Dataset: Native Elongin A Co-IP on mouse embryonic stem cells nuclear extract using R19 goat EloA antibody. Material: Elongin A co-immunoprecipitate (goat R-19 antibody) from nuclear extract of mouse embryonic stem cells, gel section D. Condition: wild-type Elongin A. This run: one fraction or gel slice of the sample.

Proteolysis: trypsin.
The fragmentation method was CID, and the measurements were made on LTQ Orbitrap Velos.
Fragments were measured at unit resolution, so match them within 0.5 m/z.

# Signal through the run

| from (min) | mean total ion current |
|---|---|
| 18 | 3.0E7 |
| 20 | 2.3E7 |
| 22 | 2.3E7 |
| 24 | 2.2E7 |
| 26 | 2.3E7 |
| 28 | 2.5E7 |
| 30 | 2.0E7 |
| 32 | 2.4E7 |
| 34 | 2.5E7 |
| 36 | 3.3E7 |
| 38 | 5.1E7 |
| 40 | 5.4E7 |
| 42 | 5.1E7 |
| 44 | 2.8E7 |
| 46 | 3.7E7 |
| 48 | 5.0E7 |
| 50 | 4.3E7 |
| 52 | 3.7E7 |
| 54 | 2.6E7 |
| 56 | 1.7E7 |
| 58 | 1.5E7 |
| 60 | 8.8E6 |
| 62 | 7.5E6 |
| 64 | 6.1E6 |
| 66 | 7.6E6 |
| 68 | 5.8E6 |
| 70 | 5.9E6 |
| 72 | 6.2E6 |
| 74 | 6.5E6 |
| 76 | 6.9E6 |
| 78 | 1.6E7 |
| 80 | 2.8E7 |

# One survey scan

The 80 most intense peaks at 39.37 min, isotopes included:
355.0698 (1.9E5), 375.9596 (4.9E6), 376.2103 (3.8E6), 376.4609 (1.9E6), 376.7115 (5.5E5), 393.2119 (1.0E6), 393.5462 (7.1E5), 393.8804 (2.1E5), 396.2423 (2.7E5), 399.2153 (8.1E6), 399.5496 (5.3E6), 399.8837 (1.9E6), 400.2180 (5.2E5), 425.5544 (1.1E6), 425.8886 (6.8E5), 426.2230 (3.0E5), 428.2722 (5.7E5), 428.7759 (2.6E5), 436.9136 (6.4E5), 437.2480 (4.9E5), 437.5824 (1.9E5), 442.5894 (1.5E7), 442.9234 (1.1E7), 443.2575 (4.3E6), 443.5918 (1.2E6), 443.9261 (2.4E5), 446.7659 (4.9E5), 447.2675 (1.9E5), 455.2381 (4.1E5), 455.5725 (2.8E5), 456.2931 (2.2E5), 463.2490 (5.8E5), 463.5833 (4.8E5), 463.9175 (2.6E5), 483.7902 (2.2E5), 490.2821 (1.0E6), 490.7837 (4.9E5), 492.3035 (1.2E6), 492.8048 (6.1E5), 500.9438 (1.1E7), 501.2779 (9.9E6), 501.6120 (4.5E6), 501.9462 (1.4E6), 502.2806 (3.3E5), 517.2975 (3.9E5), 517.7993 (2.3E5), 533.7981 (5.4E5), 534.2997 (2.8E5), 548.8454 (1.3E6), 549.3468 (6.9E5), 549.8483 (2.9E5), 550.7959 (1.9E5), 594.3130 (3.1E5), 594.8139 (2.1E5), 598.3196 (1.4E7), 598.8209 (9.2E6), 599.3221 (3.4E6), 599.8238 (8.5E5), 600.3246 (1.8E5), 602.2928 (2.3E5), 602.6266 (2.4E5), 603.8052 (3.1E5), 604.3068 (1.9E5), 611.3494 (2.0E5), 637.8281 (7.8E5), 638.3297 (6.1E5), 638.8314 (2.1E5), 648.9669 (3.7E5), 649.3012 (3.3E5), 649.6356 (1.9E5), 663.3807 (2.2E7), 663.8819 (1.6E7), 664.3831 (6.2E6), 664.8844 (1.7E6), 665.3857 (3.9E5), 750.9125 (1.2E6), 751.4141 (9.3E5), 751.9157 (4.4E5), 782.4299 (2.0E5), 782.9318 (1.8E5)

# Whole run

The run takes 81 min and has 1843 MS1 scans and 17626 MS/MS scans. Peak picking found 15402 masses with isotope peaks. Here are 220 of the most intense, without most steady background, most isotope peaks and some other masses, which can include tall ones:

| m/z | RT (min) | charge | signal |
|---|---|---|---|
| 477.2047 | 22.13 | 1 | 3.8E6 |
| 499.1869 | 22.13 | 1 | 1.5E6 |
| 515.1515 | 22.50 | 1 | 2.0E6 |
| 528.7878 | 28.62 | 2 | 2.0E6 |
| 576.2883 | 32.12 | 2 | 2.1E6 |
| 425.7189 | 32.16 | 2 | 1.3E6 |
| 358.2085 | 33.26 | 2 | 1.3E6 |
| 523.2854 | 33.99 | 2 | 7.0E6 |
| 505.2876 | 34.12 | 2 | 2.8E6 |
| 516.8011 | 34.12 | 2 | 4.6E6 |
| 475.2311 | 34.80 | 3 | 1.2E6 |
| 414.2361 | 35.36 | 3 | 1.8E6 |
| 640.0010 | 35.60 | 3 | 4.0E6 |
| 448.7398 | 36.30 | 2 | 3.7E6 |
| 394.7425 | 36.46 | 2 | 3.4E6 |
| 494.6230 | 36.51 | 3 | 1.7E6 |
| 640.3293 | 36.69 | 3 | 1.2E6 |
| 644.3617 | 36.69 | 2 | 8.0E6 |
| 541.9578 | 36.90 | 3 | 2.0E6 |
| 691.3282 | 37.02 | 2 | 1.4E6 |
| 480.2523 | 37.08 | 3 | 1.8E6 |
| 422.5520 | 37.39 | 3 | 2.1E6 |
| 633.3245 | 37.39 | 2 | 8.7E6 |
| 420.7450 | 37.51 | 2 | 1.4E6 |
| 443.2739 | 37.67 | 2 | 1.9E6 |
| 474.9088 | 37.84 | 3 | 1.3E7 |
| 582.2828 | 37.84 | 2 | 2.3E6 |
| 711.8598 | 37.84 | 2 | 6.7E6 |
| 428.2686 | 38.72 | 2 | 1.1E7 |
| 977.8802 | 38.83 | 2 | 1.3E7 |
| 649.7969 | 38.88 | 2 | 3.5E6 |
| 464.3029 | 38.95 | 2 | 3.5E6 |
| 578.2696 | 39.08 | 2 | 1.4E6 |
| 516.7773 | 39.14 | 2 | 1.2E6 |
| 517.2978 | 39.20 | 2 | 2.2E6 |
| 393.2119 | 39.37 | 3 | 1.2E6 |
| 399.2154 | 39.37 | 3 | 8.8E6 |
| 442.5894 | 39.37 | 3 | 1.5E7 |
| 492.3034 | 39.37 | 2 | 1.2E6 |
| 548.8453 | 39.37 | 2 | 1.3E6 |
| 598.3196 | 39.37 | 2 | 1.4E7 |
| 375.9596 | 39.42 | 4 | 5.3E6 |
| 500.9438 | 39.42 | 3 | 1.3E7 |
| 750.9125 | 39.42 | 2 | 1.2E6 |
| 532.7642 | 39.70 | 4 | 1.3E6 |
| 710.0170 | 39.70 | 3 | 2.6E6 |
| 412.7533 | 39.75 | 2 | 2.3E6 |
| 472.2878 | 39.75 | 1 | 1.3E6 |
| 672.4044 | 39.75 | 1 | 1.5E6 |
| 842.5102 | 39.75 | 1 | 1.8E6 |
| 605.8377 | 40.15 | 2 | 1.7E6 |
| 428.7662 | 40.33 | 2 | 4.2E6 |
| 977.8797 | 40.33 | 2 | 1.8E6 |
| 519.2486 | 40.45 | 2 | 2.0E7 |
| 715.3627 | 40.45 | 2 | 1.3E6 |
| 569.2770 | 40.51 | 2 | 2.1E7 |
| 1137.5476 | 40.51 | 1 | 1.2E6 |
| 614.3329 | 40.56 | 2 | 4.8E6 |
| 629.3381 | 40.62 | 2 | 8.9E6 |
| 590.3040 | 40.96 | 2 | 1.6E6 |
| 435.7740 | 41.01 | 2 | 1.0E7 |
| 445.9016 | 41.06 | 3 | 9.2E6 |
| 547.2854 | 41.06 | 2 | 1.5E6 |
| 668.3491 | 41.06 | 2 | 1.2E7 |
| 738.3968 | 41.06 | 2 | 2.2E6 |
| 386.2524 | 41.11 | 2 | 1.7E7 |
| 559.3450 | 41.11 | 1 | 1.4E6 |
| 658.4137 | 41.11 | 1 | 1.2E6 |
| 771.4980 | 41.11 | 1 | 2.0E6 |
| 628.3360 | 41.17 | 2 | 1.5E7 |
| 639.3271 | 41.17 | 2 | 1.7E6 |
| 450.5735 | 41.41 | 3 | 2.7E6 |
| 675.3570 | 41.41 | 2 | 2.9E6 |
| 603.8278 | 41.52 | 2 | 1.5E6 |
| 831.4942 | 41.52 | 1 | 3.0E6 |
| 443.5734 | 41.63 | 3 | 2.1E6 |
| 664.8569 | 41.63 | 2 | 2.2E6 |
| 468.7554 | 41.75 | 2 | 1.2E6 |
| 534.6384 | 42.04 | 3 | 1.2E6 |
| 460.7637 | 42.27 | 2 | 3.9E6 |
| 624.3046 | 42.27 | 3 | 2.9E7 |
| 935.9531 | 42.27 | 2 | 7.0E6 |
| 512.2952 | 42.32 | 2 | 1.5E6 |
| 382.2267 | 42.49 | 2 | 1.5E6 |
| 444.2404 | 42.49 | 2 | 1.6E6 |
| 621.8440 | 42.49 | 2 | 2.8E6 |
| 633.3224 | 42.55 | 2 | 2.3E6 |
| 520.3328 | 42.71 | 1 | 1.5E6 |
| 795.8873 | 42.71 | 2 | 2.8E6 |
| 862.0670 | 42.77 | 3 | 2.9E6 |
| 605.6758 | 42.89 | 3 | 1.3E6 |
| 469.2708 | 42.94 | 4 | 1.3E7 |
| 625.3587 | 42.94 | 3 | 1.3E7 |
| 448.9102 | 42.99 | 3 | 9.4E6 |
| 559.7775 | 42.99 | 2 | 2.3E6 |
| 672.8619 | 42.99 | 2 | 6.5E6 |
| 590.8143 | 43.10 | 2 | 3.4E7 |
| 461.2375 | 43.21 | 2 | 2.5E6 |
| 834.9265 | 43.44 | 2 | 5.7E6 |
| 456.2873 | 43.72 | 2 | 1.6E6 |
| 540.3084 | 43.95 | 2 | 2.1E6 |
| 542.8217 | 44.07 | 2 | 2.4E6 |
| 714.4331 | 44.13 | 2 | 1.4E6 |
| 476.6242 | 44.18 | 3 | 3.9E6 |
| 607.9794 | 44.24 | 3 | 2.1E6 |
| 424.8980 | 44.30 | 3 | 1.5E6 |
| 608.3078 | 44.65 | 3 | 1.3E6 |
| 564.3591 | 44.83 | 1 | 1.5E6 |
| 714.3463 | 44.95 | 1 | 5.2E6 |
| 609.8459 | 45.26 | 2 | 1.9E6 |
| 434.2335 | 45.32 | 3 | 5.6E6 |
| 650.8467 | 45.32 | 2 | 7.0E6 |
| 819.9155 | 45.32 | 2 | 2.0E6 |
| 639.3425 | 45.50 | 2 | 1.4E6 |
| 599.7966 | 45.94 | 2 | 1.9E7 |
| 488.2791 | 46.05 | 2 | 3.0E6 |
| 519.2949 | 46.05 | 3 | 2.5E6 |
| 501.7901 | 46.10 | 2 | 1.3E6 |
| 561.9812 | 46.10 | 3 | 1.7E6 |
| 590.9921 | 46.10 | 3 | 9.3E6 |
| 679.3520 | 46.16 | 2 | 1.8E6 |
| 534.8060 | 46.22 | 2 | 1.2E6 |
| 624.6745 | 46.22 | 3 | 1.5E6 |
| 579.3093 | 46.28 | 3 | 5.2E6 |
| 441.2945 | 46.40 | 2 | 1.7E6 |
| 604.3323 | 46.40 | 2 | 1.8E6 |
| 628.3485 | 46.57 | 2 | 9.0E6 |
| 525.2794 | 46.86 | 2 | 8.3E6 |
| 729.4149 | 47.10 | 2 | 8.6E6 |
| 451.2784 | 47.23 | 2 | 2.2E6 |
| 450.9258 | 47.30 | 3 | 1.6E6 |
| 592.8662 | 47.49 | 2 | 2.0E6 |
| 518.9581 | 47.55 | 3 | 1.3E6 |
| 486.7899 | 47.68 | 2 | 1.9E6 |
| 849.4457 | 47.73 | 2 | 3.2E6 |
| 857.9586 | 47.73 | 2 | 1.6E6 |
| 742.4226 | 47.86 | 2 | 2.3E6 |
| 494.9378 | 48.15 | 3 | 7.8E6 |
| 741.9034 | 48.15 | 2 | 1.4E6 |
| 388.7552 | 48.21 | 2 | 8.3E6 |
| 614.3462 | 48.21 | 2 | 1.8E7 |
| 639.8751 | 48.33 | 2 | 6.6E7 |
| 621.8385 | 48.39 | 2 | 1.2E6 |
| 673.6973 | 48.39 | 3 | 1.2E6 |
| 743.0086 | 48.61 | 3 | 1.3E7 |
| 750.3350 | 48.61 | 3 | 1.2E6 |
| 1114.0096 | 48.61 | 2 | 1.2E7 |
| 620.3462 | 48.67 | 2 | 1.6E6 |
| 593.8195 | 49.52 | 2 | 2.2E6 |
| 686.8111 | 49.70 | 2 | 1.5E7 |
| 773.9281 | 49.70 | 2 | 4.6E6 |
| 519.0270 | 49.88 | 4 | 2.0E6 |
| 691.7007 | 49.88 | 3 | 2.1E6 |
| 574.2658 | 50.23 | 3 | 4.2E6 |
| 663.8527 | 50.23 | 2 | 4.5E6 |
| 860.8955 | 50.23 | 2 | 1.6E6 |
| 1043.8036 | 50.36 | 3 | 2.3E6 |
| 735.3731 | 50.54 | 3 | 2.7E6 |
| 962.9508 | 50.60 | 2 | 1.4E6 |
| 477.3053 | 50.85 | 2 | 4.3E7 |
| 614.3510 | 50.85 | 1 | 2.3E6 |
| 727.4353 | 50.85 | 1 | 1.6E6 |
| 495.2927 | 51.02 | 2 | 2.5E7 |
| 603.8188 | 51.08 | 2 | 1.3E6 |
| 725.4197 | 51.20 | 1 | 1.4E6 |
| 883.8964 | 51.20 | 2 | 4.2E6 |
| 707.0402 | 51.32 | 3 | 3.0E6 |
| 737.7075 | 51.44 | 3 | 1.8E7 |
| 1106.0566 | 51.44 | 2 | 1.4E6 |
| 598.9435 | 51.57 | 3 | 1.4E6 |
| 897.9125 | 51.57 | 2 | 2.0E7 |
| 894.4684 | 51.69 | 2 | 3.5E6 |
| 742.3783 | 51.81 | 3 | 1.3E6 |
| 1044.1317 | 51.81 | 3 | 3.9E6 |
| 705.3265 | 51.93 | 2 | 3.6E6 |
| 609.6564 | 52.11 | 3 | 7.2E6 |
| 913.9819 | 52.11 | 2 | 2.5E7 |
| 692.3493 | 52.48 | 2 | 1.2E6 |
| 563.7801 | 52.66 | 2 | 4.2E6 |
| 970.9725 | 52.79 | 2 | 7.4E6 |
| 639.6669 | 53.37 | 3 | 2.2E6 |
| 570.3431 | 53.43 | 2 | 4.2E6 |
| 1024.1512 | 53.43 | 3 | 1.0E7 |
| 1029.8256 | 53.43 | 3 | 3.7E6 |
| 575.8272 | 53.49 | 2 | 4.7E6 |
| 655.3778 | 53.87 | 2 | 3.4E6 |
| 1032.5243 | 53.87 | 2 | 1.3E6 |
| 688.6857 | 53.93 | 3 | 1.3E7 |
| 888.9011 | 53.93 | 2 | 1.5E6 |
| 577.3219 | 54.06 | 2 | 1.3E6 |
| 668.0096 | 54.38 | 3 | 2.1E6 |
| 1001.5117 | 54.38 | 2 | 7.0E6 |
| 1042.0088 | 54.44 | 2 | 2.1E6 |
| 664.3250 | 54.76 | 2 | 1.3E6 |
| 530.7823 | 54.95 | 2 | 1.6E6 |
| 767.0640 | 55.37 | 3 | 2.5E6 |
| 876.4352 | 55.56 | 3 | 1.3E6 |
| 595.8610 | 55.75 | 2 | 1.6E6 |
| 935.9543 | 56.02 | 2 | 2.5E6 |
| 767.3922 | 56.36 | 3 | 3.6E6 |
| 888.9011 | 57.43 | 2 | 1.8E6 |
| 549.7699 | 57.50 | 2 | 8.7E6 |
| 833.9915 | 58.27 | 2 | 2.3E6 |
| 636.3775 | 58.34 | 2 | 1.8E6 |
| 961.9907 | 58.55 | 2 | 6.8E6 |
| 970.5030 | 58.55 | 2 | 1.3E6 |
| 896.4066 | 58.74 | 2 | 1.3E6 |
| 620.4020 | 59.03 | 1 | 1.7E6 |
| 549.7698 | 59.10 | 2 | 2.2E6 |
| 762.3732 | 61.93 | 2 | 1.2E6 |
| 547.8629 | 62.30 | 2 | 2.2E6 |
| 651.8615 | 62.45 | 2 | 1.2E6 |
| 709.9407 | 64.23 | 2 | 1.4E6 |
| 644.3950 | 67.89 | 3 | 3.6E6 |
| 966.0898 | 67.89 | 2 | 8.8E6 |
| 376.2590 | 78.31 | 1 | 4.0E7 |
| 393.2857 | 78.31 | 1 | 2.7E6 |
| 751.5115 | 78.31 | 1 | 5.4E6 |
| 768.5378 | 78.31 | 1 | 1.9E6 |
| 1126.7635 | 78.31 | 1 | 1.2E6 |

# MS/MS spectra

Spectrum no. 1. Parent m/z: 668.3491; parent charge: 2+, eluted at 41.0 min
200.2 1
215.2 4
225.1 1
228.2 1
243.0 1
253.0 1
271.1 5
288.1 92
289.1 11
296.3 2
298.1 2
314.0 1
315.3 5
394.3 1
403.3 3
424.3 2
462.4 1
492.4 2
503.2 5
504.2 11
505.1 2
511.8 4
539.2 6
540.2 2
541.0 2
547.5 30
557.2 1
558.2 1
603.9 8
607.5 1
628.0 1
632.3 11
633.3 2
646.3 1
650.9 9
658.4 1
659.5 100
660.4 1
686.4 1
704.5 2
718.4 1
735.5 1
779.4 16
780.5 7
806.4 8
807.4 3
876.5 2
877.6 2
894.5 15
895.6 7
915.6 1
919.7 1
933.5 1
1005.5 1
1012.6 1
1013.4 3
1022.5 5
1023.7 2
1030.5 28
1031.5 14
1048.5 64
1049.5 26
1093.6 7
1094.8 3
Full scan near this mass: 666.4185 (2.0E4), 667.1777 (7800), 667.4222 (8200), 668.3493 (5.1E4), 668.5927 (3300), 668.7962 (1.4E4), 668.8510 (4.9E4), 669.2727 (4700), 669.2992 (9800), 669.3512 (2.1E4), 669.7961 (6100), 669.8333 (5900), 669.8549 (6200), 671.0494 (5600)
Rank 1: EIAQDFKTDLR (99%)
Source protein: Histone H3.3 (H3-3a, P84244) (or a close relative)
Matched peaks:
215.2 a2+
271.1 y2-NH3+
288.1 y2+
296.3 b3-H2O+
403.3 y3+
504.2 y4+
505.1 y4+ 13C
511.8 y8++
539.2 b5-H2O+
547.5 y9++
603.9 y10++
632.3 y5+
633.3 y5+ 13C
659.5 p-H2O++
704.5 b6+
779.4 y6+
780.5 y6+ 13C
894.5 y7+
895.6 y7+ 13C
1022.5 y8+
1023.7 y8+ 13C
1030.5 b9-H2O+
1048.5 b9+
1049.5 b9+ 13C
1093.6 y9+
1094.8 y9+ 13C

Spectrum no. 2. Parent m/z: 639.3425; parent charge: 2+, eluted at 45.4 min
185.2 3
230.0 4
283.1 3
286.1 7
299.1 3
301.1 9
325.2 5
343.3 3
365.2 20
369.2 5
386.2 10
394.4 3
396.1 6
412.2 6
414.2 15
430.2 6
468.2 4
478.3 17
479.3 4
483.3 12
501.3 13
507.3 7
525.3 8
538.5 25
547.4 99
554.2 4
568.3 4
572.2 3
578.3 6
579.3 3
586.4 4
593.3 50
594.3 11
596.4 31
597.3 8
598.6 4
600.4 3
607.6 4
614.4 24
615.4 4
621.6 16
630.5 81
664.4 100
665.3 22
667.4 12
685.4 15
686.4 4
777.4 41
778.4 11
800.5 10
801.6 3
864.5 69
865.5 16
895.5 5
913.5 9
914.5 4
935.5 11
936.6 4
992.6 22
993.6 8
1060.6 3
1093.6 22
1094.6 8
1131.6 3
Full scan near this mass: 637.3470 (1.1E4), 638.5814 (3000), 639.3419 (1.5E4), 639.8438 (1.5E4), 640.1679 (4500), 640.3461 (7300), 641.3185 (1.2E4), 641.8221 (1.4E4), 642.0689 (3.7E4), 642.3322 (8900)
Rank 1: AITGASLADIM[Oxidation]AK (99%)
Source protein: Large ribosomal subunit protein eL24 (Rpl24, Q8BP67)
Matched peaks:
185.2 b2+
286.1 b3+
325.2 b4-H2O+
343.3 b4+
365.2 y3+
386.2 a5+
396.1 b5-H2O+
414.2 b5+
468.2 y9++
478.3 y4+
479.3 y4+ 13C
483.3 b6-H2O+
501.3 b6+
538.5 y11-H2O++
547.4 y11++
586.4 a7+
593.3 y5+
594.3 y5+ 13C
596.4 b7-H2O+
597.3 b7-H2O+ 13C
614.4 b7+
615.4 b7+ 13C
630.5 p-H2O++
664.4 y6+
665.3 y6+ 13C
667.4 b8-H2O+
685.4 b8+
686.4 b8+ 13C
777.4 y7+
778.4 y7+ 13C
800.5 b9+
801.6 b9+ 13C
864.5 y8+
865.5 y8+ 13C
895.5 b10-H2O+
913.5 b10+
914.5 b10+ 13C
935.5 y9+
936.6 y9+ 13C
992.6 y10+
993.6 y10+ 13C
1060.6 b11+
1093.6 y11+
1094.6 y11+ 13C
1131.6 b12+

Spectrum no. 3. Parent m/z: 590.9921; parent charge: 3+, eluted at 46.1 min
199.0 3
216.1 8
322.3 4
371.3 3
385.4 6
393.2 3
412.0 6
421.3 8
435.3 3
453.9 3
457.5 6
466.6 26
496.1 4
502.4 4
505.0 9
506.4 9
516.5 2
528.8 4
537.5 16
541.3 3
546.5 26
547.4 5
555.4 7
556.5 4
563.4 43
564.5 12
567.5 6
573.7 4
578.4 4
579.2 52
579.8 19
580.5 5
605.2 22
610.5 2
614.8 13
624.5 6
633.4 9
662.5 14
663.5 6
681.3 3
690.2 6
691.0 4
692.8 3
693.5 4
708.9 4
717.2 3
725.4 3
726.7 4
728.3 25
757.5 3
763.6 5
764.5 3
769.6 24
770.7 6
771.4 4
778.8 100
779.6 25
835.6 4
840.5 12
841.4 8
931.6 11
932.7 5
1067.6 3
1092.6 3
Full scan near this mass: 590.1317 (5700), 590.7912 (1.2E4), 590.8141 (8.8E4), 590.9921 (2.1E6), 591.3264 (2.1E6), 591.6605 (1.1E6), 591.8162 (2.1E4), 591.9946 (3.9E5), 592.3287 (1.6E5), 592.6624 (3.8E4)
Rank 1: SQTARPQAPATVGLAFR (99%)
Source protein: Elongin-B (Elob, P62869)
Matched peaks:
216.1 b2+
322.3 y2+
371.3 b4-NH3+
466.6 y9++
505.0 b10++
506.4 y4+
546.5 b11-H2O++
555.4 b11++
563.4 y5+
564.5 y5+ 13C
605.2 b12++
614.8 y12++
633.4 b13++
662.5 y6+
663.5 y6+ 13C
728.3 y14++
763.6 y7+
764.5 y7+ 13C
769.6 b7+ or y15-H2O++
778.8 y15++
840.5 b8+
931.6 y9+
932.7 y9+ 13C
1092.6 b11-NH3+

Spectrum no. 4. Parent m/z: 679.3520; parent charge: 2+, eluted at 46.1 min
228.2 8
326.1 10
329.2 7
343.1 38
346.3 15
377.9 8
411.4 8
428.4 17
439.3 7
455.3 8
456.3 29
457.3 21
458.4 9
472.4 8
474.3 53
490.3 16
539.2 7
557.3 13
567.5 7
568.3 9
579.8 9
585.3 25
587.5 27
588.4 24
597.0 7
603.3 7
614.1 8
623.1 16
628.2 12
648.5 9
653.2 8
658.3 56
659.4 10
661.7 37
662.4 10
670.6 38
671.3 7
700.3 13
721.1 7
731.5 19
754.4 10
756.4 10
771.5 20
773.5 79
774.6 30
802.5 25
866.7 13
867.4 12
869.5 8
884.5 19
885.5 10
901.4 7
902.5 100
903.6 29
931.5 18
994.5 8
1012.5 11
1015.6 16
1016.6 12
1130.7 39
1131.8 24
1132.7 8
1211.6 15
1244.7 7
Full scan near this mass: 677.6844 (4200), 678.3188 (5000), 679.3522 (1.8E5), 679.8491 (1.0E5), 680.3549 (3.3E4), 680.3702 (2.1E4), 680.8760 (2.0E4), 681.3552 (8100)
Rank 1: LNDLEDALQQAK (99%)
Source protein: Keratin, type II cytoskeletal 1 (KRT1, P04264, Homo sapiens) (or a close relative), a common contaminant
Matched peaks:
228.2 b2+
326.1 b3-NH3+
329.2 y3-NH3+
343.1 b3+
346.3 y3+
428.4 a4+
439.3 b4-NH3+
456.3 b4+
474.3 y4+
567.5 b5-H2O+
568.3 b5-NH3+
585.3 b5+
587.5 y5+
623.1 y11++
658.3 y6+
659.4 y6+ 13C
670.6 p-H2O++
700.3 b6+
754.4 b7-NH3+
756.4 y7-NH3+
771.5 b7+
773.5 y7+
774.6 y7+ 13C
867.4 b8-NH3+
884.5 b8+
885.5 b8+ 13C
902.5 y8+
903.6 y8+ 13C
994.5 b9-H2O+
1012.5 b9+
1015.6 y9+
1016.6 y9+ 13C
1130.7 y10+
1131.8 y10+ 13C
1211.6 b11+
1244.7 y11+

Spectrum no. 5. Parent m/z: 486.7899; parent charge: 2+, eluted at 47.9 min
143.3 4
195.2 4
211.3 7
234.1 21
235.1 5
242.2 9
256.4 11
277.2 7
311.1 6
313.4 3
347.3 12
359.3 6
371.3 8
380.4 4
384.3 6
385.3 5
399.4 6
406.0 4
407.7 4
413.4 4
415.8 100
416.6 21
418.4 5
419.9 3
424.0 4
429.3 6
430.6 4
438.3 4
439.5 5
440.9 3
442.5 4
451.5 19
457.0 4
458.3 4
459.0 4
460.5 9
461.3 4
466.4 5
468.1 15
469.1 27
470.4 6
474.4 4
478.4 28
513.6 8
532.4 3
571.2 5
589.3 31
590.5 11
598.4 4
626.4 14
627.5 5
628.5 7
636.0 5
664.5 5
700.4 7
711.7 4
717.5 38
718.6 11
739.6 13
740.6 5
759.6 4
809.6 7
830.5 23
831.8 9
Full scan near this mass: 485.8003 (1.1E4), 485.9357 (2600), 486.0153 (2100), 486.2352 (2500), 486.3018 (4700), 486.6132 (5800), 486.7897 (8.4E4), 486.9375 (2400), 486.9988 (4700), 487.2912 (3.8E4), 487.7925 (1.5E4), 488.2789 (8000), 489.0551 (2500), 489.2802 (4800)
Rank 1: AALQELLSK (99%)
Source protein: Small ribosomal subunit protein eS25 (Rps25, P62852)
Matched peaks:
143.3 b2+
234.1 y2+
256.4 b3+
347.3 y3+
384.3 b4+
415.8 y7++
451.5 y8++
460.5 y4+
589.3 y5+
590.5 y5+ 13C
626.4 b6+
627.5 b6+ 13C
700.4 y6-NH3+
717.5 y6+
718.6 y6+ 13C
739.6 b7+
740.6 b7+ 13C
830.5 y7+

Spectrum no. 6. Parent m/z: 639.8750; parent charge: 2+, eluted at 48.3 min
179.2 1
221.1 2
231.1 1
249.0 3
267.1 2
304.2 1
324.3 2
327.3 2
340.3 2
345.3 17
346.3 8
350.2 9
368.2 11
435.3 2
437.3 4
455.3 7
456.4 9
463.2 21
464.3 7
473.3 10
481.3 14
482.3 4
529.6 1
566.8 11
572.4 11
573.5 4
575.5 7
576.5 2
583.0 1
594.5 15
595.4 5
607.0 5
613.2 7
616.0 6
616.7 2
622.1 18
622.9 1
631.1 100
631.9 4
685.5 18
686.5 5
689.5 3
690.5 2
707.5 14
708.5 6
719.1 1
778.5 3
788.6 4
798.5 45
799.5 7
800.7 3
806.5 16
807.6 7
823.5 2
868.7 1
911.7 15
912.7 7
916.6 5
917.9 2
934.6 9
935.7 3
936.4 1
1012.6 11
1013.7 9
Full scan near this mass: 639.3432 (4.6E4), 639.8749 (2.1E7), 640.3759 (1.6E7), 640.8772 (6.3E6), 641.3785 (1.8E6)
Rank 1: [Acetyl]-SHTILLVQPTK (99%)
Source protein: Enhancer of rudimentary homolog (Erh, P84089)
Matched peaks:
249.0 b2-H2O+
345.3 y3+
350.2 b3-H2O+
368.2 b3+
455.3 y4-H2O+
456.4 y8++ or y4-NH3+
463.2 b4-H2O+
473.3 y4+
481.3 b4+
482.3 b4+ 13C
572.4 y5+
573.5 y5+ 13C
575.5 y10++
594.5 b5+
595.4 b5+ 13C
631.1 p-H2O++
685.5 y6+
686.5 y6+ 13C
689.5 b6-H2O+
707.5 b6+
708.5 b6+ 13C
778.5 a7+
788.6 b7-H2O+
798.5 y7+
799.5 y7+ 13C
806.5 b7+
807.6 b7+ 13C
911.7 y8+
912.7 y8+ 13C
916.6 b8-H2O+
934.6 b8+
935.7 b8+ 13C
1012.6 y9+

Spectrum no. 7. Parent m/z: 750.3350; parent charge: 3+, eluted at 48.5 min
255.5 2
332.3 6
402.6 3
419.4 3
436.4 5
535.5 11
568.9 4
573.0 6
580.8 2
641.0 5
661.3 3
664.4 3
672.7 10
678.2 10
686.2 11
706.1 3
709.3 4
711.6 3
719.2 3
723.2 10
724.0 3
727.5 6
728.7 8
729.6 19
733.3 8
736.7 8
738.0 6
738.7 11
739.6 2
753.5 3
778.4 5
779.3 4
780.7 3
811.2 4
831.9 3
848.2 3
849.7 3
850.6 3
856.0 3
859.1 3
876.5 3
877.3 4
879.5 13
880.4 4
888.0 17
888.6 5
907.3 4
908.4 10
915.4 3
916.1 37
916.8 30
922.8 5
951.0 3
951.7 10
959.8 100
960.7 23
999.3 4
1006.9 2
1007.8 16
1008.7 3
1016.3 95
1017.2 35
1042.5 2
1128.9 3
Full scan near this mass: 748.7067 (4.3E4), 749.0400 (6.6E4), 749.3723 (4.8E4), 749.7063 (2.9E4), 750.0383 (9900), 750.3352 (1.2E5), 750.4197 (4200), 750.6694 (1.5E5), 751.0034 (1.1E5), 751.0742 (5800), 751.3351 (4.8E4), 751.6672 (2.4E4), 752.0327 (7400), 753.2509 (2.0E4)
Rank 1: AM[Oxidation]LSGPGQFAENETNEVNFR plus a sodium ion in place of a proton (+21.982 Da), site not determined (90%)
Source protein: Elongin-C (Eloc, P83940)
Matched peaks:
332.3 b3+
436.4 y3+
535.5 y4+
664.4 y5+
672.7 y11++
686.2 b13++
778.4 y6+
879.5 y7+
880.4 y7+ 13C
888.6 b9-NH3+
916.1 y16++
959.8 y17++
1016.3 y18++

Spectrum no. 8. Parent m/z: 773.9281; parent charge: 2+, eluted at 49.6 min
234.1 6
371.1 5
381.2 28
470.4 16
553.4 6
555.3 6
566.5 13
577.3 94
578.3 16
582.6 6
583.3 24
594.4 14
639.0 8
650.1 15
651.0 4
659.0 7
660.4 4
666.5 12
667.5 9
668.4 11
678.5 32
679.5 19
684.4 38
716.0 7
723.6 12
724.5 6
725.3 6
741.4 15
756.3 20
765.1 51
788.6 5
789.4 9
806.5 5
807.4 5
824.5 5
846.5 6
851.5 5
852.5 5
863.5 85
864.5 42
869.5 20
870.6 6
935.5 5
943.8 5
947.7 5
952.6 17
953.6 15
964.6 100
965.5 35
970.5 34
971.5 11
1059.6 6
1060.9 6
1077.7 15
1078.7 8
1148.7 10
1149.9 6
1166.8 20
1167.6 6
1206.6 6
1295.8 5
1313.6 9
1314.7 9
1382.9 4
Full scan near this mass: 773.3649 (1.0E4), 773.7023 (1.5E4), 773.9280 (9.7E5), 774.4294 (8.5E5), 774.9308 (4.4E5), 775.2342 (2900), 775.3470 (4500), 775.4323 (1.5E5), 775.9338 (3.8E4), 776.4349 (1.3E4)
Rank 1: VLEQLTGQTPVFSK (99%)
Source protein: Large ribosomal subunit protein uL5 (Rpl11, Q9CXW4)
Matched peaks:
234.1 y2+
381.2 y3+
470.4 b4+
566.5 b5-NH3+
577.3 y5+
578.3 y5+ 13C
583.3 b5+
594.4 y11-H2O++
659.0 y12-H2O++
660.4 y6-H2O+
666.5 b6-H2O+
678.5 y6+
679.5 y6+ 13C
684.4 b6+
741.4 b7+
765.1 p-H2O++
789.4 y7-NH3+
806.5 y7+
846.5 y8-NH3+
851.5 b8-H2O+
863.5 y8+
864.5 y8+ 13C
869.5 b8+
870.6 b8+ 13C
947.7 y9-NH3+
952.6 b9-H2O+
964.6 y9+
965.5 y9+ 13C
970.5 b9+
971.5 b9+ 13C
1059.6 y10-H2O+
1077.7 y10+
1078.7 y10+ 13C
1148.7 b11-H2O+
1149.9 b11-H2O+ 13C
1166.8 b11+
1167.6 b11+ 13C
1295.8 b12-H2O+
1382.9 b13-H2O+

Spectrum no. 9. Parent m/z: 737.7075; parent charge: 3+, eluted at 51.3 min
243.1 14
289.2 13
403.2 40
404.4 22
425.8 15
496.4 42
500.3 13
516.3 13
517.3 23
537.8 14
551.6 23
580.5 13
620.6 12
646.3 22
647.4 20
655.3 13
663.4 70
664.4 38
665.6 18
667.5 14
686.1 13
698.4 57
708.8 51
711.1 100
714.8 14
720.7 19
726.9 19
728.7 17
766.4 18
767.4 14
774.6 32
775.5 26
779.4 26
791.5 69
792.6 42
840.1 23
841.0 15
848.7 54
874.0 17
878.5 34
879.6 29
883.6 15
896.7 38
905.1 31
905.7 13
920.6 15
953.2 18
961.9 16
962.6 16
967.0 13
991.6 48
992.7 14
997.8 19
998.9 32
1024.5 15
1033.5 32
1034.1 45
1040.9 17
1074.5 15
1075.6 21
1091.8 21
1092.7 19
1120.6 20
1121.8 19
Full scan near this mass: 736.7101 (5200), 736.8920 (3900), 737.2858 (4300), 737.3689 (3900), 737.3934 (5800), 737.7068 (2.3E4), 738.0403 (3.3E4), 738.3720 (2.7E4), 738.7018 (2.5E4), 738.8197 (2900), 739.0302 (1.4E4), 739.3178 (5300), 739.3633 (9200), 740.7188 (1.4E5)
Rank 1: LGEHNIDVLEGNEQFINAAK (99%)
Source protein: Trypsin (P00761, Sus scrofa), a common contaminant
Matched peaks:
289.2 y3+
403.2 y4+
496.4 b9++
516.3 y5+
580.5 b11-H2O++
663.4 y6+
667.5 y12++
711.1 b13++
774.6 y14++
779.4 b7+
791.5 y7+
792.6 y7+ 13C
848.7 b15++
878.5 b8+
905.1 b16++
920.6 y8+
953.2 b17-H2O++
961.9 b17++
991.6 b9+
992.7 b9+ 13C
997.8 b18++
1033.5 b19++
1091.8 y10+
1120.6 b10+

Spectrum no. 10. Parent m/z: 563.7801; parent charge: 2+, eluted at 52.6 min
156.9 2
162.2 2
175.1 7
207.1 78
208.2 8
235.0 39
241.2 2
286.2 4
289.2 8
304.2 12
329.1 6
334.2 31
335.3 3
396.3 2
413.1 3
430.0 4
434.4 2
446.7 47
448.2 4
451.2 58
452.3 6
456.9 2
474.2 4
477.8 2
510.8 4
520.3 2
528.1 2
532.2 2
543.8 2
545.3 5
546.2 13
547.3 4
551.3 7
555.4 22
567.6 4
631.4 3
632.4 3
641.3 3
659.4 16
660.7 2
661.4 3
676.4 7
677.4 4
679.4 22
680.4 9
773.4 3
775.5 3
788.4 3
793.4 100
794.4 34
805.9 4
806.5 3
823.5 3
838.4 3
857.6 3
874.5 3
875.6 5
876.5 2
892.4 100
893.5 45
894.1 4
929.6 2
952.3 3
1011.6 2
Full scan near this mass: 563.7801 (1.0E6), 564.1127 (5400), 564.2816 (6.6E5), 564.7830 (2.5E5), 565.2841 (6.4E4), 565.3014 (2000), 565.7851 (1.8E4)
Rank 1: SFVNDIFER (99%)
Source protein: Histone H2B type 1-F/J/L (H2bc7, P10853) (or a close relative)
Matched peaks:
175.1 y1+
207.1 a2+
235.0 b2+
286.2 y2-H2O+
304.2 y2+
334.2 b3+
446.7 y7++
448.2 b4+
451.2 y3+
452.3 y3+ 13C
520.3 y8++
546.2 b5-NH3+
659.4 b6-NH3+
661.4 y5-H2O+
676.4 b6+
677.4 b6+ 13C
679.4 y5+
680.4 y5+ 13C
775.5 y6-H2O+
793.4 y6+
794.4 y6+ 13C
823.5 b7+
874.5 y7-H2O+
892.4 y7+
893.5 y7+ 13C
952.3 b8+

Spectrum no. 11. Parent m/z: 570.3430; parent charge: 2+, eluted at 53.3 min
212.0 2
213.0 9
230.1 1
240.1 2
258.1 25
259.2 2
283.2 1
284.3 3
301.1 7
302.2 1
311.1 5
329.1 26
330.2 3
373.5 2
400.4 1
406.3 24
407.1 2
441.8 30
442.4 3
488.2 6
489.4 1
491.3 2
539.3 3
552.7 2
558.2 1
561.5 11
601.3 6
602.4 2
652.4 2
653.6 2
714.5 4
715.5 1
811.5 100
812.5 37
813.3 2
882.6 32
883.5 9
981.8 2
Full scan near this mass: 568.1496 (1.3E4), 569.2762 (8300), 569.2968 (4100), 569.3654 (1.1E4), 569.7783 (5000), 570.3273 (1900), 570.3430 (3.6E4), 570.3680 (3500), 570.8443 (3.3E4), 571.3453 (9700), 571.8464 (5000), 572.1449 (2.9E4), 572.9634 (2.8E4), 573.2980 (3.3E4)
Rank 1: TGVAPIIDVVR (99%)
Source protein: Large ribosomal subunit protein uL15 (Rpl27a, P14115)
Matched peaks:
230.1 a3+
240.1 b3-H2O+
258.1 b3+
311.1 b4-H2O+
329.1 b4+
406.3 y7++
441.8 y8++
488.2 y4+
489.4 y4+ 13C
491.3 y9++
539.3 b6+
561.5 p-H2O++
601.3 y5+
602.4 y5+ 13C
652.4 b7+
714.5 y6+
715.5 y6+ 13C
811.5 y7+
812.5 y7+ 13C
882.6 y8+
883.5 y8+ 13C

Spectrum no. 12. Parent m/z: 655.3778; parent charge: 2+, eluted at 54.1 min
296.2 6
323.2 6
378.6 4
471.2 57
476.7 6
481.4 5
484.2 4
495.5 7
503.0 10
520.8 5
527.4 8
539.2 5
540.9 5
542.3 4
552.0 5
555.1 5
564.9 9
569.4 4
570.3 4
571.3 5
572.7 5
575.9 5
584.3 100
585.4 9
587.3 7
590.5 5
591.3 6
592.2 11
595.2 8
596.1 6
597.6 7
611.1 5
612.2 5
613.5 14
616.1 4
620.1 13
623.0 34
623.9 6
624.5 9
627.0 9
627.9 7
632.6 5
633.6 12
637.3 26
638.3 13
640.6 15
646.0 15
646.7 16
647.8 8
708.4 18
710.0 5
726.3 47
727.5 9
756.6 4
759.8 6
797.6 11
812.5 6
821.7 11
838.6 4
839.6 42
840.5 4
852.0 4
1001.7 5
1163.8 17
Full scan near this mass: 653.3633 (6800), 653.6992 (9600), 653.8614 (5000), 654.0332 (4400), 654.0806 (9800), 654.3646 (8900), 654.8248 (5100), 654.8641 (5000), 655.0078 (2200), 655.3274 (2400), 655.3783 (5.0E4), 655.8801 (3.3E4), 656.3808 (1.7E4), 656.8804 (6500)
Rank 1: VTIAQGGVLPNIQ (99%)
Source protein: Histone H2A type 2-A (Hist2h2aa1, Q6GSS7) (or a close relative)
Matched peaks:
296.2 b3-H2O+
471.2 y4+
542.3 a6+
584.3 y5+
585.4 y5+ 13C
708.4 b8-H2O+
726.3 b8+
727.5 b8+ 13C
797.6 y8+
839.6 b9+
840.5 b9+ 13C
1163.8 b12+

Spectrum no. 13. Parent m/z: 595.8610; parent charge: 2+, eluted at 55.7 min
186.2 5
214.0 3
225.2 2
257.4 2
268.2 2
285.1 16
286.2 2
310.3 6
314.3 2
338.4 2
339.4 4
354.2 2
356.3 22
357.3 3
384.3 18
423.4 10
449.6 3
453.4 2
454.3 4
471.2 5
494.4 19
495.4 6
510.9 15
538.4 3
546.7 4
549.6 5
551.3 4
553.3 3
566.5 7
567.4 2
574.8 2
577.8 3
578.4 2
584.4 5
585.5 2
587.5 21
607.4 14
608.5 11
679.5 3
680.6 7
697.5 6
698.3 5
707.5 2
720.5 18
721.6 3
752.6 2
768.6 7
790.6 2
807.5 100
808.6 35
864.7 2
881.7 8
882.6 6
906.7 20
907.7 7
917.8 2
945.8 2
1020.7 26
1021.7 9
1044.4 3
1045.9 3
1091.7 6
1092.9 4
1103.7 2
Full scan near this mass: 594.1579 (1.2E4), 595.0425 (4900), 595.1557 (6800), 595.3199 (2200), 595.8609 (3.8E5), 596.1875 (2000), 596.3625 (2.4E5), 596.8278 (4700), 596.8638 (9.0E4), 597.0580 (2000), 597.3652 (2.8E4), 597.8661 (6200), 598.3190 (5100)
Rank 1: VANVSLLALYK (99%)
Source protein: Small ribosomal subunit protein uS12 (Rps23, P62267)
Matched peaks:
268.2 b3-NH3+
285.1 b3+
310.3 y2+
356.3 a4+
384.3 b4+
423.4 y3+
454.3 b5-NH3+
471.2 b5+
494.4 y4+
495.4 y4+ 13C
510.9 y9++
566.5 b6-H2O+
584.4 b6+
585.5 b6+ 13C
607.4 y5+
679.5 b7-H2O+
680.6 b7-NH3+
697.5 b7+
720.5 y6+
721.6 y6+ 13C
768.6 b8+
807.5 y7+
808.6 y7+ 13C
881.7 b9+
906.7 y8+
907.7 y8+ 13C
1020.7 y9+
1021.7 y9+ 13C
1091.7 y10+
1092.9 y10+ 13C

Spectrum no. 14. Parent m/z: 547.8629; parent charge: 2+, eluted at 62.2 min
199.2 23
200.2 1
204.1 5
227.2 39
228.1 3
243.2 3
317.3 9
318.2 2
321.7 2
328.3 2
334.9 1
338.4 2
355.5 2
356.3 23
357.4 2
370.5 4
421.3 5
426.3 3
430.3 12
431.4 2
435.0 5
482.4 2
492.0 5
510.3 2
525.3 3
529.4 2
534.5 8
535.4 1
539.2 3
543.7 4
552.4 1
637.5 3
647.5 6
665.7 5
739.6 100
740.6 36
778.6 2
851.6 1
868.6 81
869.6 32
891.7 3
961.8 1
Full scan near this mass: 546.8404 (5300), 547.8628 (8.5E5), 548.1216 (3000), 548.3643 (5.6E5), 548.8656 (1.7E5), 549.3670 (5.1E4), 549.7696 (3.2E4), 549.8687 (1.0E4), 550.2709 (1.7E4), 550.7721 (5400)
Rank 1: LLEPVLLLGK (99%)
Source protein: Small ribosomal subunit protein uS9 (Rps16, P14131)
Matched peaks:
199.2 a2+
204.1 y2+
227.2 b2+
317.3 y3+
338.4 b3-H2O+
356.3 b3+
357.4 b3+ 13C
370.5 y7++
430.3 y4+
431.4 y4+ 13C
435.0 y8++
534.5 b5-H2O+
535.4 b5-H2O+ 13C
543.7 y5+
552.4 b5+
637.5 a6+
647.5 b6-H2O+
665.7 b6+
739.6 y7+
740.6 y7+ 13C
778.6 b7+
868.6 y8+
869.6 y8+ 13C
891.7 b8+

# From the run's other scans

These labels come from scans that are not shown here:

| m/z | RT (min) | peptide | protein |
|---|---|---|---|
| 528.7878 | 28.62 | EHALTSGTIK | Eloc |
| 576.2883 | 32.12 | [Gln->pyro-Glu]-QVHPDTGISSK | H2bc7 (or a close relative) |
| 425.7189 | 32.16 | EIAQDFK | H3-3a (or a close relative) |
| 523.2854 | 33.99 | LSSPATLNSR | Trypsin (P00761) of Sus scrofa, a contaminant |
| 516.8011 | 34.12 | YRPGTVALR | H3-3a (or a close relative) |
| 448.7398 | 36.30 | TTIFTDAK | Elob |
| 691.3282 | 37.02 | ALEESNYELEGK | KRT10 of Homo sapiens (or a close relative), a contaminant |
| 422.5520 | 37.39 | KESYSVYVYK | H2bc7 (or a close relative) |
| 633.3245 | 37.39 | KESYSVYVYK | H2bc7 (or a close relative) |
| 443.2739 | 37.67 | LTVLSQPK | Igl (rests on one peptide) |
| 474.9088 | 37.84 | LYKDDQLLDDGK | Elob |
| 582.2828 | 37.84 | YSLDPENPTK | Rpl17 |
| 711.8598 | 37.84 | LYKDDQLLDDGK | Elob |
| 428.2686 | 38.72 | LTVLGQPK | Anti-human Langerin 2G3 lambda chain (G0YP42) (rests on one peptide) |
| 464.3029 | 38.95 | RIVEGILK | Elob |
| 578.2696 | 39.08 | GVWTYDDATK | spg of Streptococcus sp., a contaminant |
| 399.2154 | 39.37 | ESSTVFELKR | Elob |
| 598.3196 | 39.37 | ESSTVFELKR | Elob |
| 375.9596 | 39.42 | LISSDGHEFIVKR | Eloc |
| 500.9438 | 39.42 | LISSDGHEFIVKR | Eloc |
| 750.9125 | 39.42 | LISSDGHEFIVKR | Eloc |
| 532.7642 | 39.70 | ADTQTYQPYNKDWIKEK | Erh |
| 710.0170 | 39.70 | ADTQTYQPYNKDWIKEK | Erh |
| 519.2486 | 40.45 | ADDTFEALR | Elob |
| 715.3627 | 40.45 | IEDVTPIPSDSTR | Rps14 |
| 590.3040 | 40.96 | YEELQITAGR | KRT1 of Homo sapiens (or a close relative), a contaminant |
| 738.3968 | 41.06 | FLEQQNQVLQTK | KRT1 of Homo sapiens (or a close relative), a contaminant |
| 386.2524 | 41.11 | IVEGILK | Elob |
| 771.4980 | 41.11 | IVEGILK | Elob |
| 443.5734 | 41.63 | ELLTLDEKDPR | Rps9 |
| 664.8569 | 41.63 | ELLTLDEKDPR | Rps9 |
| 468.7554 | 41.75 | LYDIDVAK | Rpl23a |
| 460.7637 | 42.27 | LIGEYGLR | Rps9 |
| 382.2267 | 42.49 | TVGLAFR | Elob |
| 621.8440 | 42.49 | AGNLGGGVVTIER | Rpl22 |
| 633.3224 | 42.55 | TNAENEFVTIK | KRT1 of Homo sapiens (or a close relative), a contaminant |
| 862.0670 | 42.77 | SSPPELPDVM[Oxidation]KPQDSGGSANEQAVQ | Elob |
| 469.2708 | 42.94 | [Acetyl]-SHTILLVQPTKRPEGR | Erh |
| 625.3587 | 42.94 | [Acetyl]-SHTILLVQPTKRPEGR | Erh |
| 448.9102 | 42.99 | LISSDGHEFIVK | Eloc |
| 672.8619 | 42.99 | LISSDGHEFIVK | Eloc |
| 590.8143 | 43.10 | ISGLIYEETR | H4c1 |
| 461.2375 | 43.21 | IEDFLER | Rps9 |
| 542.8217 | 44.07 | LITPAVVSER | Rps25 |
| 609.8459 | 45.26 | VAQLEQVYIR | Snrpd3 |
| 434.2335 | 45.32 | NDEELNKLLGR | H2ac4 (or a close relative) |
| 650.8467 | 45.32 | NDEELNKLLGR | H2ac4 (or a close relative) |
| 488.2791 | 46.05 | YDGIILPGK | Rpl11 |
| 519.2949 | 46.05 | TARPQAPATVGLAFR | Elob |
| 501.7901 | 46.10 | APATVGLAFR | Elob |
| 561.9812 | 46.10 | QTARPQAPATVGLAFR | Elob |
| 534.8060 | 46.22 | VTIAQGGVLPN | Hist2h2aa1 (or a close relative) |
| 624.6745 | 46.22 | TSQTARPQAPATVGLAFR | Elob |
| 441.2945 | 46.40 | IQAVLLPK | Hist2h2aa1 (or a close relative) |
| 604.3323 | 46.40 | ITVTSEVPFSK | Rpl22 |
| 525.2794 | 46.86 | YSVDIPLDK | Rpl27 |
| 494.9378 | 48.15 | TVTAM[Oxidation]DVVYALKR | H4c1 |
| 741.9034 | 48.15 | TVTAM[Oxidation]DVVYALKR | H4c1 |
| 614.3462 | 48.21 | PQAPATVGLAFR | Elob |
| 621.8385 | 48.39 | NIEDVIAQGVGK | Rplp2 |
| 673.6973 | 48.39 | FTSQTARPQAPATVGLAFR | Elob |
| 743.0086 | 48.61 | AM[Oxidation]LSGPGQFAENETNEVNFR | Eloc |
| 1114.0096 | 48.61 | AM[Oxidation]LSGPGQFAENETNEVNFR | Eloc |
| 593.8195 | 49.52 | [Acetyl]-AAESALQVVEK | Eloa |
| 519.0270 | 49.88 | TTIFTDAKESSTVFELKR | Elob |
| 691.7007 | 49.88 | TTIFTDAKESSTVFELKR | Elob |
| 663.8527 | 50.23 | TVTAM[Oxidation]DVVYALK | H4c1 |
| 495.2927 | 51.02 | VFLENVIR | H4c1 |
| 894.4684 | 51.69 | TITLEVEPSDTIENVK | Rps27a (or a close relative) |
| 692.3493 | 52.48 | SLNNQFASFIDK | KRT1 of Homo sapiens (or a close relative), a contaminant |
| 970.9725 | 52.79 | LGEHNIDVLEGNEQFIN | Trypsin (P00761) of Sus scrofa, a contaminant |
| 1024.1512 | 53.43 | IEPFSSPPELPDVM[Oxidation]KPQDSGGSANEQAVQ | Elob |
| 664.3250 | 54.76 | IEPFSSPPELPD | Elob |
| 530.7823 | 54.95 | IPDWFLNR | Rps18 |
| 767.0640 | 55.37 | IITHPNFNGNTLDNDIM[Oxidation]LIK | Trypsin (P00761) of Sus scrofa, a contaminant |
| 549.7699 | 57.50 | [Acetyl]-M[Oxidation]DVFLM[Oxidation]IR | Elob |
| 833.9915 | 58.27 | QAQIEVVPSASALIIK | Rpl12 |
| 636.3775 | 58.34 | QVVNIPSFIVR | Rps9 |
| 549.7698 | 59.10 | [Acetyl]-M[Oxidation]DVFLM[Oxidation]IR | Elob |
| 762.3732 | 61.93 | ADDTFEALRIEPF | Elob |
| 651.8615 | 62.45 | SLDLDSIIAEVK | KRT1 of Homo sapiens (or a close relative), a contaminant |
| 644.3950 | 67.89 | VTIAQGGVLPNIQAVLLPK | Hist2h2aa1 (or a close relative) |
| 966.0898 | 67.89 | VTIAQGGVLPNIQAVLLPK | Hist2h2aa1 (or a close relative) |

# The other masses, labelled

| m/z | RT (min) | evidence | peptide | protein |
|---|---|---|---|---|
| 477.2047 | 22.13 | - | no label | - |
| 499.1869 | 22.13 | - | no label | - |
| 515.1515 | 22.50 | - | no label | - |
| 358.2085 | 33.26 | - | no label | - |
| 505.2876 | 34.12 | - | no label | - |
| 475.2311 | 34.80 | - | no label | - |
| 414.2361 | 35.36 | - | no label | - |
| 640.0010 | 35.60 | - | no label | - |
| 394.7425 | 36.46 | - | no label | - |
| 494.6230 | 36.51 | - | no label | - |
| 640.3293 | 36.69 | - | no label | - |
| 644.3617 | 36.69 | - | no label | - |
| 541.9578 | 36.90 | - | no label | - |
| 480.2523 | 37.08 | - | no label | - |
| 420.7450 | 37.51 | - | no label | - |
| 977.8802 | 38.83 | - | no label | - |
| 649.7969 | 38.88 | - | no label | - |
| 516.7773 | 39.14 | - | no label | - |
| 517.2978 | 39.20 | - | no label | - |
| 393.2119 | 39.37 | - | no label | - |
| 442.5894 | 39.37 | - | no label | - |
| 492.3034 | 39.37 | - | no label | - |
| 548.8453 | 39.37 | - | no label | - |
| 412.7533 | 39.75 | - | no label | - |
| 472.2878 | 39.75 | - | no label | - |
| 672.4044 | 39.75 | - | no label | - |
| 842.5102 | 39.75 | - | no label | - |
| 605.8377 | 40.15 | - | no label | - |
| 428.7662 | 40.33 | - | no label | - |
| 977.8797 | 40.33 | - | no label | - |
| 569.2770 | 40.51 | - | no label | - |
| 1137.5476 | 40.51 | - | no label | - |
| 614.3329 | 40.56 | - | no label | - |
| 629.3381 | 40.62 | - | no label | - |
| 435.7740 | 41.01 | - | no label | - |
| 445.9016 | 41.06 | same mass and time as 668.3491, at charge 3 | EIAQDFKTDLR | H3-3a (or a close relative) |
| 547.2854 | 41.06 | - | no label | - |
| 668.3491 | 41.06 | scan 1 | EIAQDFKTDLR | H3-3a (or a close relative) |
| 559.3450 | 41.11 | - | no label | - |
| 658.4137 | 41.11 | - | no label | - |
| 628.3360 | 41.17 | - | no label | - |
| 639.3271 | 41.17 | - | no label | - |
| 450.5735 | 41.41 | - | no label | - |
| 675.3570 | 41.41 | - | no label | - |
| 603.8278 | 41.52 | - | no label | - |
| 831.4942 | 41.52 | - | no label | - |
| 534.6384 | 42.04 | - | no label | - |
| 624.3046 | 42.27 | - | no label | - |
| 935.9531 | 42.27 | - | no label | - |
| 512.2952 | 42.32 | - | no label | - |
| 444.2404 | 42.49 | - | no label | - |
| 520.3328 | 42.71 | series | probably a PEG-type polymer or detergent, in a series 44.026 Da apart in neutral mass | - |
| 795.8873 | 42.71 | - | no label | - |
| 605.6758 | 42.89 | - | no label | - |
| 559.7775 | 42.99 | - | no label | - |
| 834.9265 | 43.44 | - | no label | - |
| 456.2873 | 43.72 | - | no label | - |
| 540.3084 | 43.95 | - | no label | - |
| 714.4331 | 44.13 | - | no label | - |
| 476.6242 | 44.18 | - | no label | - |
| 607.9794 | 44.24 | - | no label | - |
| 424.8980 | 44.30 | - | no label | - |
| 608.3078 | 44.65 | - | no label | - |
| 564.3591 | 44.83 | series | probably a PEG-type polymer or detergent, in a series 44.026 Da apart in neutral mass | - |
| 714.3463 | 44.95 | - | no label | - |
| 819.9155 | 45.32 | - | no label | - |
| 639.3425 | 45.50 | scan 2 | AITGASLADIM[Oxidation]AK | Rpl24 |
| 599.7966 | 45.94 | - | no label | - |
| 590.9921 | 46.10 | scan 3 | SQTARPQAPATVGLAFR | Elob |
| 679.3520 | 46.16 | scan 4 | LNDLEDALQQAK | KRT1 of Homo sapiens (or a close relative), a contaminant |
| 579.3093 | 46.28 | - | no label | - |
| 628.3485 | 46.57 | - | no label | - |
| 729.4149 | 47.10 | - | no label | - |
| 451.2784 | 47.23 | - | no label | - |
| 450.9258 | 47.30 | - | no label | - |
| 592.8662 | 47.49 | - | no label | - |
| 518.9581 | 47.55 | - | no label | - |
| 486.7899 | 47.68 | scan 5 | AALQELLSK | Rps25 |
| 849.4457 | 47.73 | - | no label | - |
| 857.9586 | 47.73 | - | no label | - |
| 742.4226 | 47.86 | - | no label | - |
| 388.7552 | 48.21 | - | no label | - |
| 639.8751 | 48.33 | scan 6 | [Acetyl]-SHTILLVQPTK | Erh |
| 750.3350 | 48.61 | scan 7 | AM[Oxidation]LSGPGQFAENETNEVNFR with a sodium ion in place of a proton (+21.982 Da); the site is not settled | Eloc |
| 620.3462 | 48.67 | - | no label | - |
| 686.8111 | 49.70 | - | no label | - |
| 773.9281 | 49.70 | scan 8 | VLEQLTGQTPVFSK | Rpl11 |
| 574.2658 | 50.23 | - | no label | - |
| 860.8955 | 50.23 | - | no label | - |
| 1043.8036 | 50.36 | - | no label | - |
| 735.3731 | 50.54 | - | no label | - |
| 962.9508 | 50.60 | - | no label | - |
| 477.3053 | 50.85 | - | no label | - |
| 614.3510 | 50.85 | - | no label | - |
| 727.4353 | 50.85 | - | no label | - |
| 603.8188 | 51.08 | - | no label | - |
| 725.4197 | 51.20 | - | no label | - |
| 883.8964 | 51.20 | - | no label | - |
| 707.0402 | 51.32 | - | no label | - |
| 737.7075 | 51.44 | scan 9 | LGEHNIDVLEGNEQFINAAK | Trypsin (P00761) of Sus scrofa, a contaminant |
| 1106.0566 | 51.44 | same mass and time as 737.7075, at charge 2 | LGEHNIDVLEGNEQFINAAK | Trypsin (P00761) of Sus scrofa, a contaminant |
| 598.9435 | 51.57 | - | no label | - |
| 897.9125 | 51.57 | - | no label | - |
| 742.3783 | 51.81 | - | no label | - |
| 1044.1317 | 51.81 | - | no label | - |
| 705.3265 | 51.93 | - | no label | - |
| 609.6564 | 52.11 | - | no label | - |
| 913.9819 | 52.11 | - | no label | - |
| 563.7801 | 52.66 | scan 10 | SFVNDIFER | H2bc7 (or a close relative) |
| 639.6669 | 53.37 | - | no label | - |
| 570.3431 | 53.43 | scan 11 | TGVAPIIDVVR | Rpl27a |
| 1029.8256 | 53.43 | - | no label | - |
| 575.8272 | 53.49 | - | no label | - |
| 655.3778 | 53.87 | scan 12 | VTIAQGGVLPNIQ | Hist2h2aa1 (or a close relative) |
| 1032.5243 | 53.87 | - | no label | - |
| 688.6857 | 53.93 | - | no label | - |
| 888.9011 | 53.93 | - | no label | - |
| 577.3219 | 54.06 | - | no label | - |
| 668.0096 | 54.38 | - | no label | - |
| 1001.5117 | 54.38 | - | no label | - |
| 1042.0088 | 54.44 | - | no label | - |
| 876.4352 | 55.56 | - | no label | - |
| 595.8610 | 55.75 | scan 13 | VANVSLLALYK | Rps23 |
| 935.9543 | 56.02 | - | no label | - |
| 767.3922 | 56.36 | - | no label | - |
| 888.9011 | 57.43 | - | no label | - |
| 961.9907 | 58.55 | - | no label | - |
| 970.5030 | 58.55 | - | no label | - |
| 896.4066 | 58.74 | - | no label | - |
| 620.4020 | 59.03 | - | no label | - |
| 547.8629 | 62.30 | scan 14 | LLEPVLLLGK | Rps16 |
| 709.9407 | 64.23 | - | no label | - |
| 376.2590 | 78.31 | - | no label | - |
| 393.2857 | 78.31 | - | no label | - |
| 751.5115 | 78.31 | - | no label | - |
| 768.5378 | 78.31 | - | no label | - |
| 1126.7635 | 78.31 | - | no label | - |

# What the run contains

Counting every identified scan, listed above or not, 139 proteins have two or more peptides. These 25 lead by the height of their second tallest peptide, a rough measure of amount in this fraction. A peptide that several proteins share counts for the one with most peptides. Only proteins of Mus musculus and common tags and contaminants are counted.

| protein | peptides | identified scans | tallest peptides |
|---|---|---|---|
| Histone H4 (H4c1, P62806) | 14 | 195 | 3.4E7 2.5E7 2.2E7 |
| Elongin-B (Elob, P62869) | 53 | 381 | 2.0E7 1.8E7 1.7E7 |
| Trypsin (P00761, Sus scrofa), a common contaminant | 21 | 225 | 2.9E7 1.8E7 7.4E6 |
| Elongin-C (Eloc, P83940) | 19 | 151 | 1.3E7 1.3E7 9.4E6 |
| Enhancer of rudimentary homolog (Erh, P84089) | 21 | 102 | 6.6E7 1.3E7 2.6E6 |
| Histone H3.3 (H3-3a, P84244) (or a close relative) | 10 | 59 | 1.5E7 1.2E7 4.6E6 |
| Histone H2A type 2-A (Hist2h2aa1, Q6GSS7) (or a close relative) | 34 | 180 | 6.0E7 8.8E6 4.5E6 |
| Histone H2B type 1-F/J/L (H2bc7, P10853) (or a close relative) | 14 | 265 | 1.4E7 8.7E6 4.2E6 |
| Small ribosomal subunit protein uS4 (Rps9, Q6ZWN5) | 21 | 57 | 3.9E6 3.1E6 2.5E6 |
| Large ribosomal subunit protein uL5 (Rpl11, Q9CXW4) | 7 | 23 | 4.6E6 3.0E6 1.8E5 |
| Large ribosomal subunit protein uL11 (Rpl12, P35979) | 7 | 14 | 2.4E6 2.3E6 3.9E5 |
| Keratin, type II cytoskeletal 1 (KRT1, P04264, Homo sapiens), a common contaminant | 40 | 100 | 2.3E6 2.2E6 1.8E6 |
| Small ribosomal subunit protein eS25 (Rps25, P62852) | 7 | 11 | 2.4E6 1.9E6 4.8E5 |
| Large ribosomal subunit protein eL22 (Rpl22, P67984) | 11 | 14 | 2.8E6 1.8E6 3.3E5 |
| Large ribosomal subunit protein uL23 (Rpl23a, P62751) | 11 | 17 | 5.2E6 1.4E6 1.2E6 |
| Keratin, type I cytoskeletal 10 (KRT10, P13645, Homo sapiens), a common contaminant | 37 | 69 | 1.4E6 1.3E6 6.1E5 |
| Small ribosomal subunit protein uS15 (Rps13, P62301) | 8 | 12 | 1.5E6 1.2E6 1.1E6 |
| Large ribosomal subunit protein uL14 (Rpl23, P62830) | 7 | 18 | 1.1E6 1.1E6 6.6E5 |
| Large ribosomal subunit protein eL27 (Rpl27, P61358) | 8 | 14 | 8.3E6 1.1E6 6.7E5 |
| Small ribosomal subunit protein uS9 (Rps16, P14131) | 11 | 17 | 2.2E6 1.0E6 8.2E5 |
| Protein mago nashi homolog (Magoh, P61327) | 6 | 8 | 1.0E6 9.9E5 5.7E5 |
| Histone H2A.Z (H2az1, P0C0S6) (or a close relative) | 4 | 5 | 1.2E6 9.5E5 1.7E5 |
| Keratin, type I cytoskeletal 9 (KRT9, P35527, Homo sapiens), a common contaminant | 28 | 39 | 1.0E6 9.0E5 8.0E5 |
| Small ribosomal subunit protein eS10 (Rps10, P63325) | 4 | 10 | 9.9E5 8.8E5 2.8E5 |
| Small ribosomal subunit protein uS13 (Rps18, P62270) | 11 | 33 | 1.6E6 8.0E5 5.2E5 |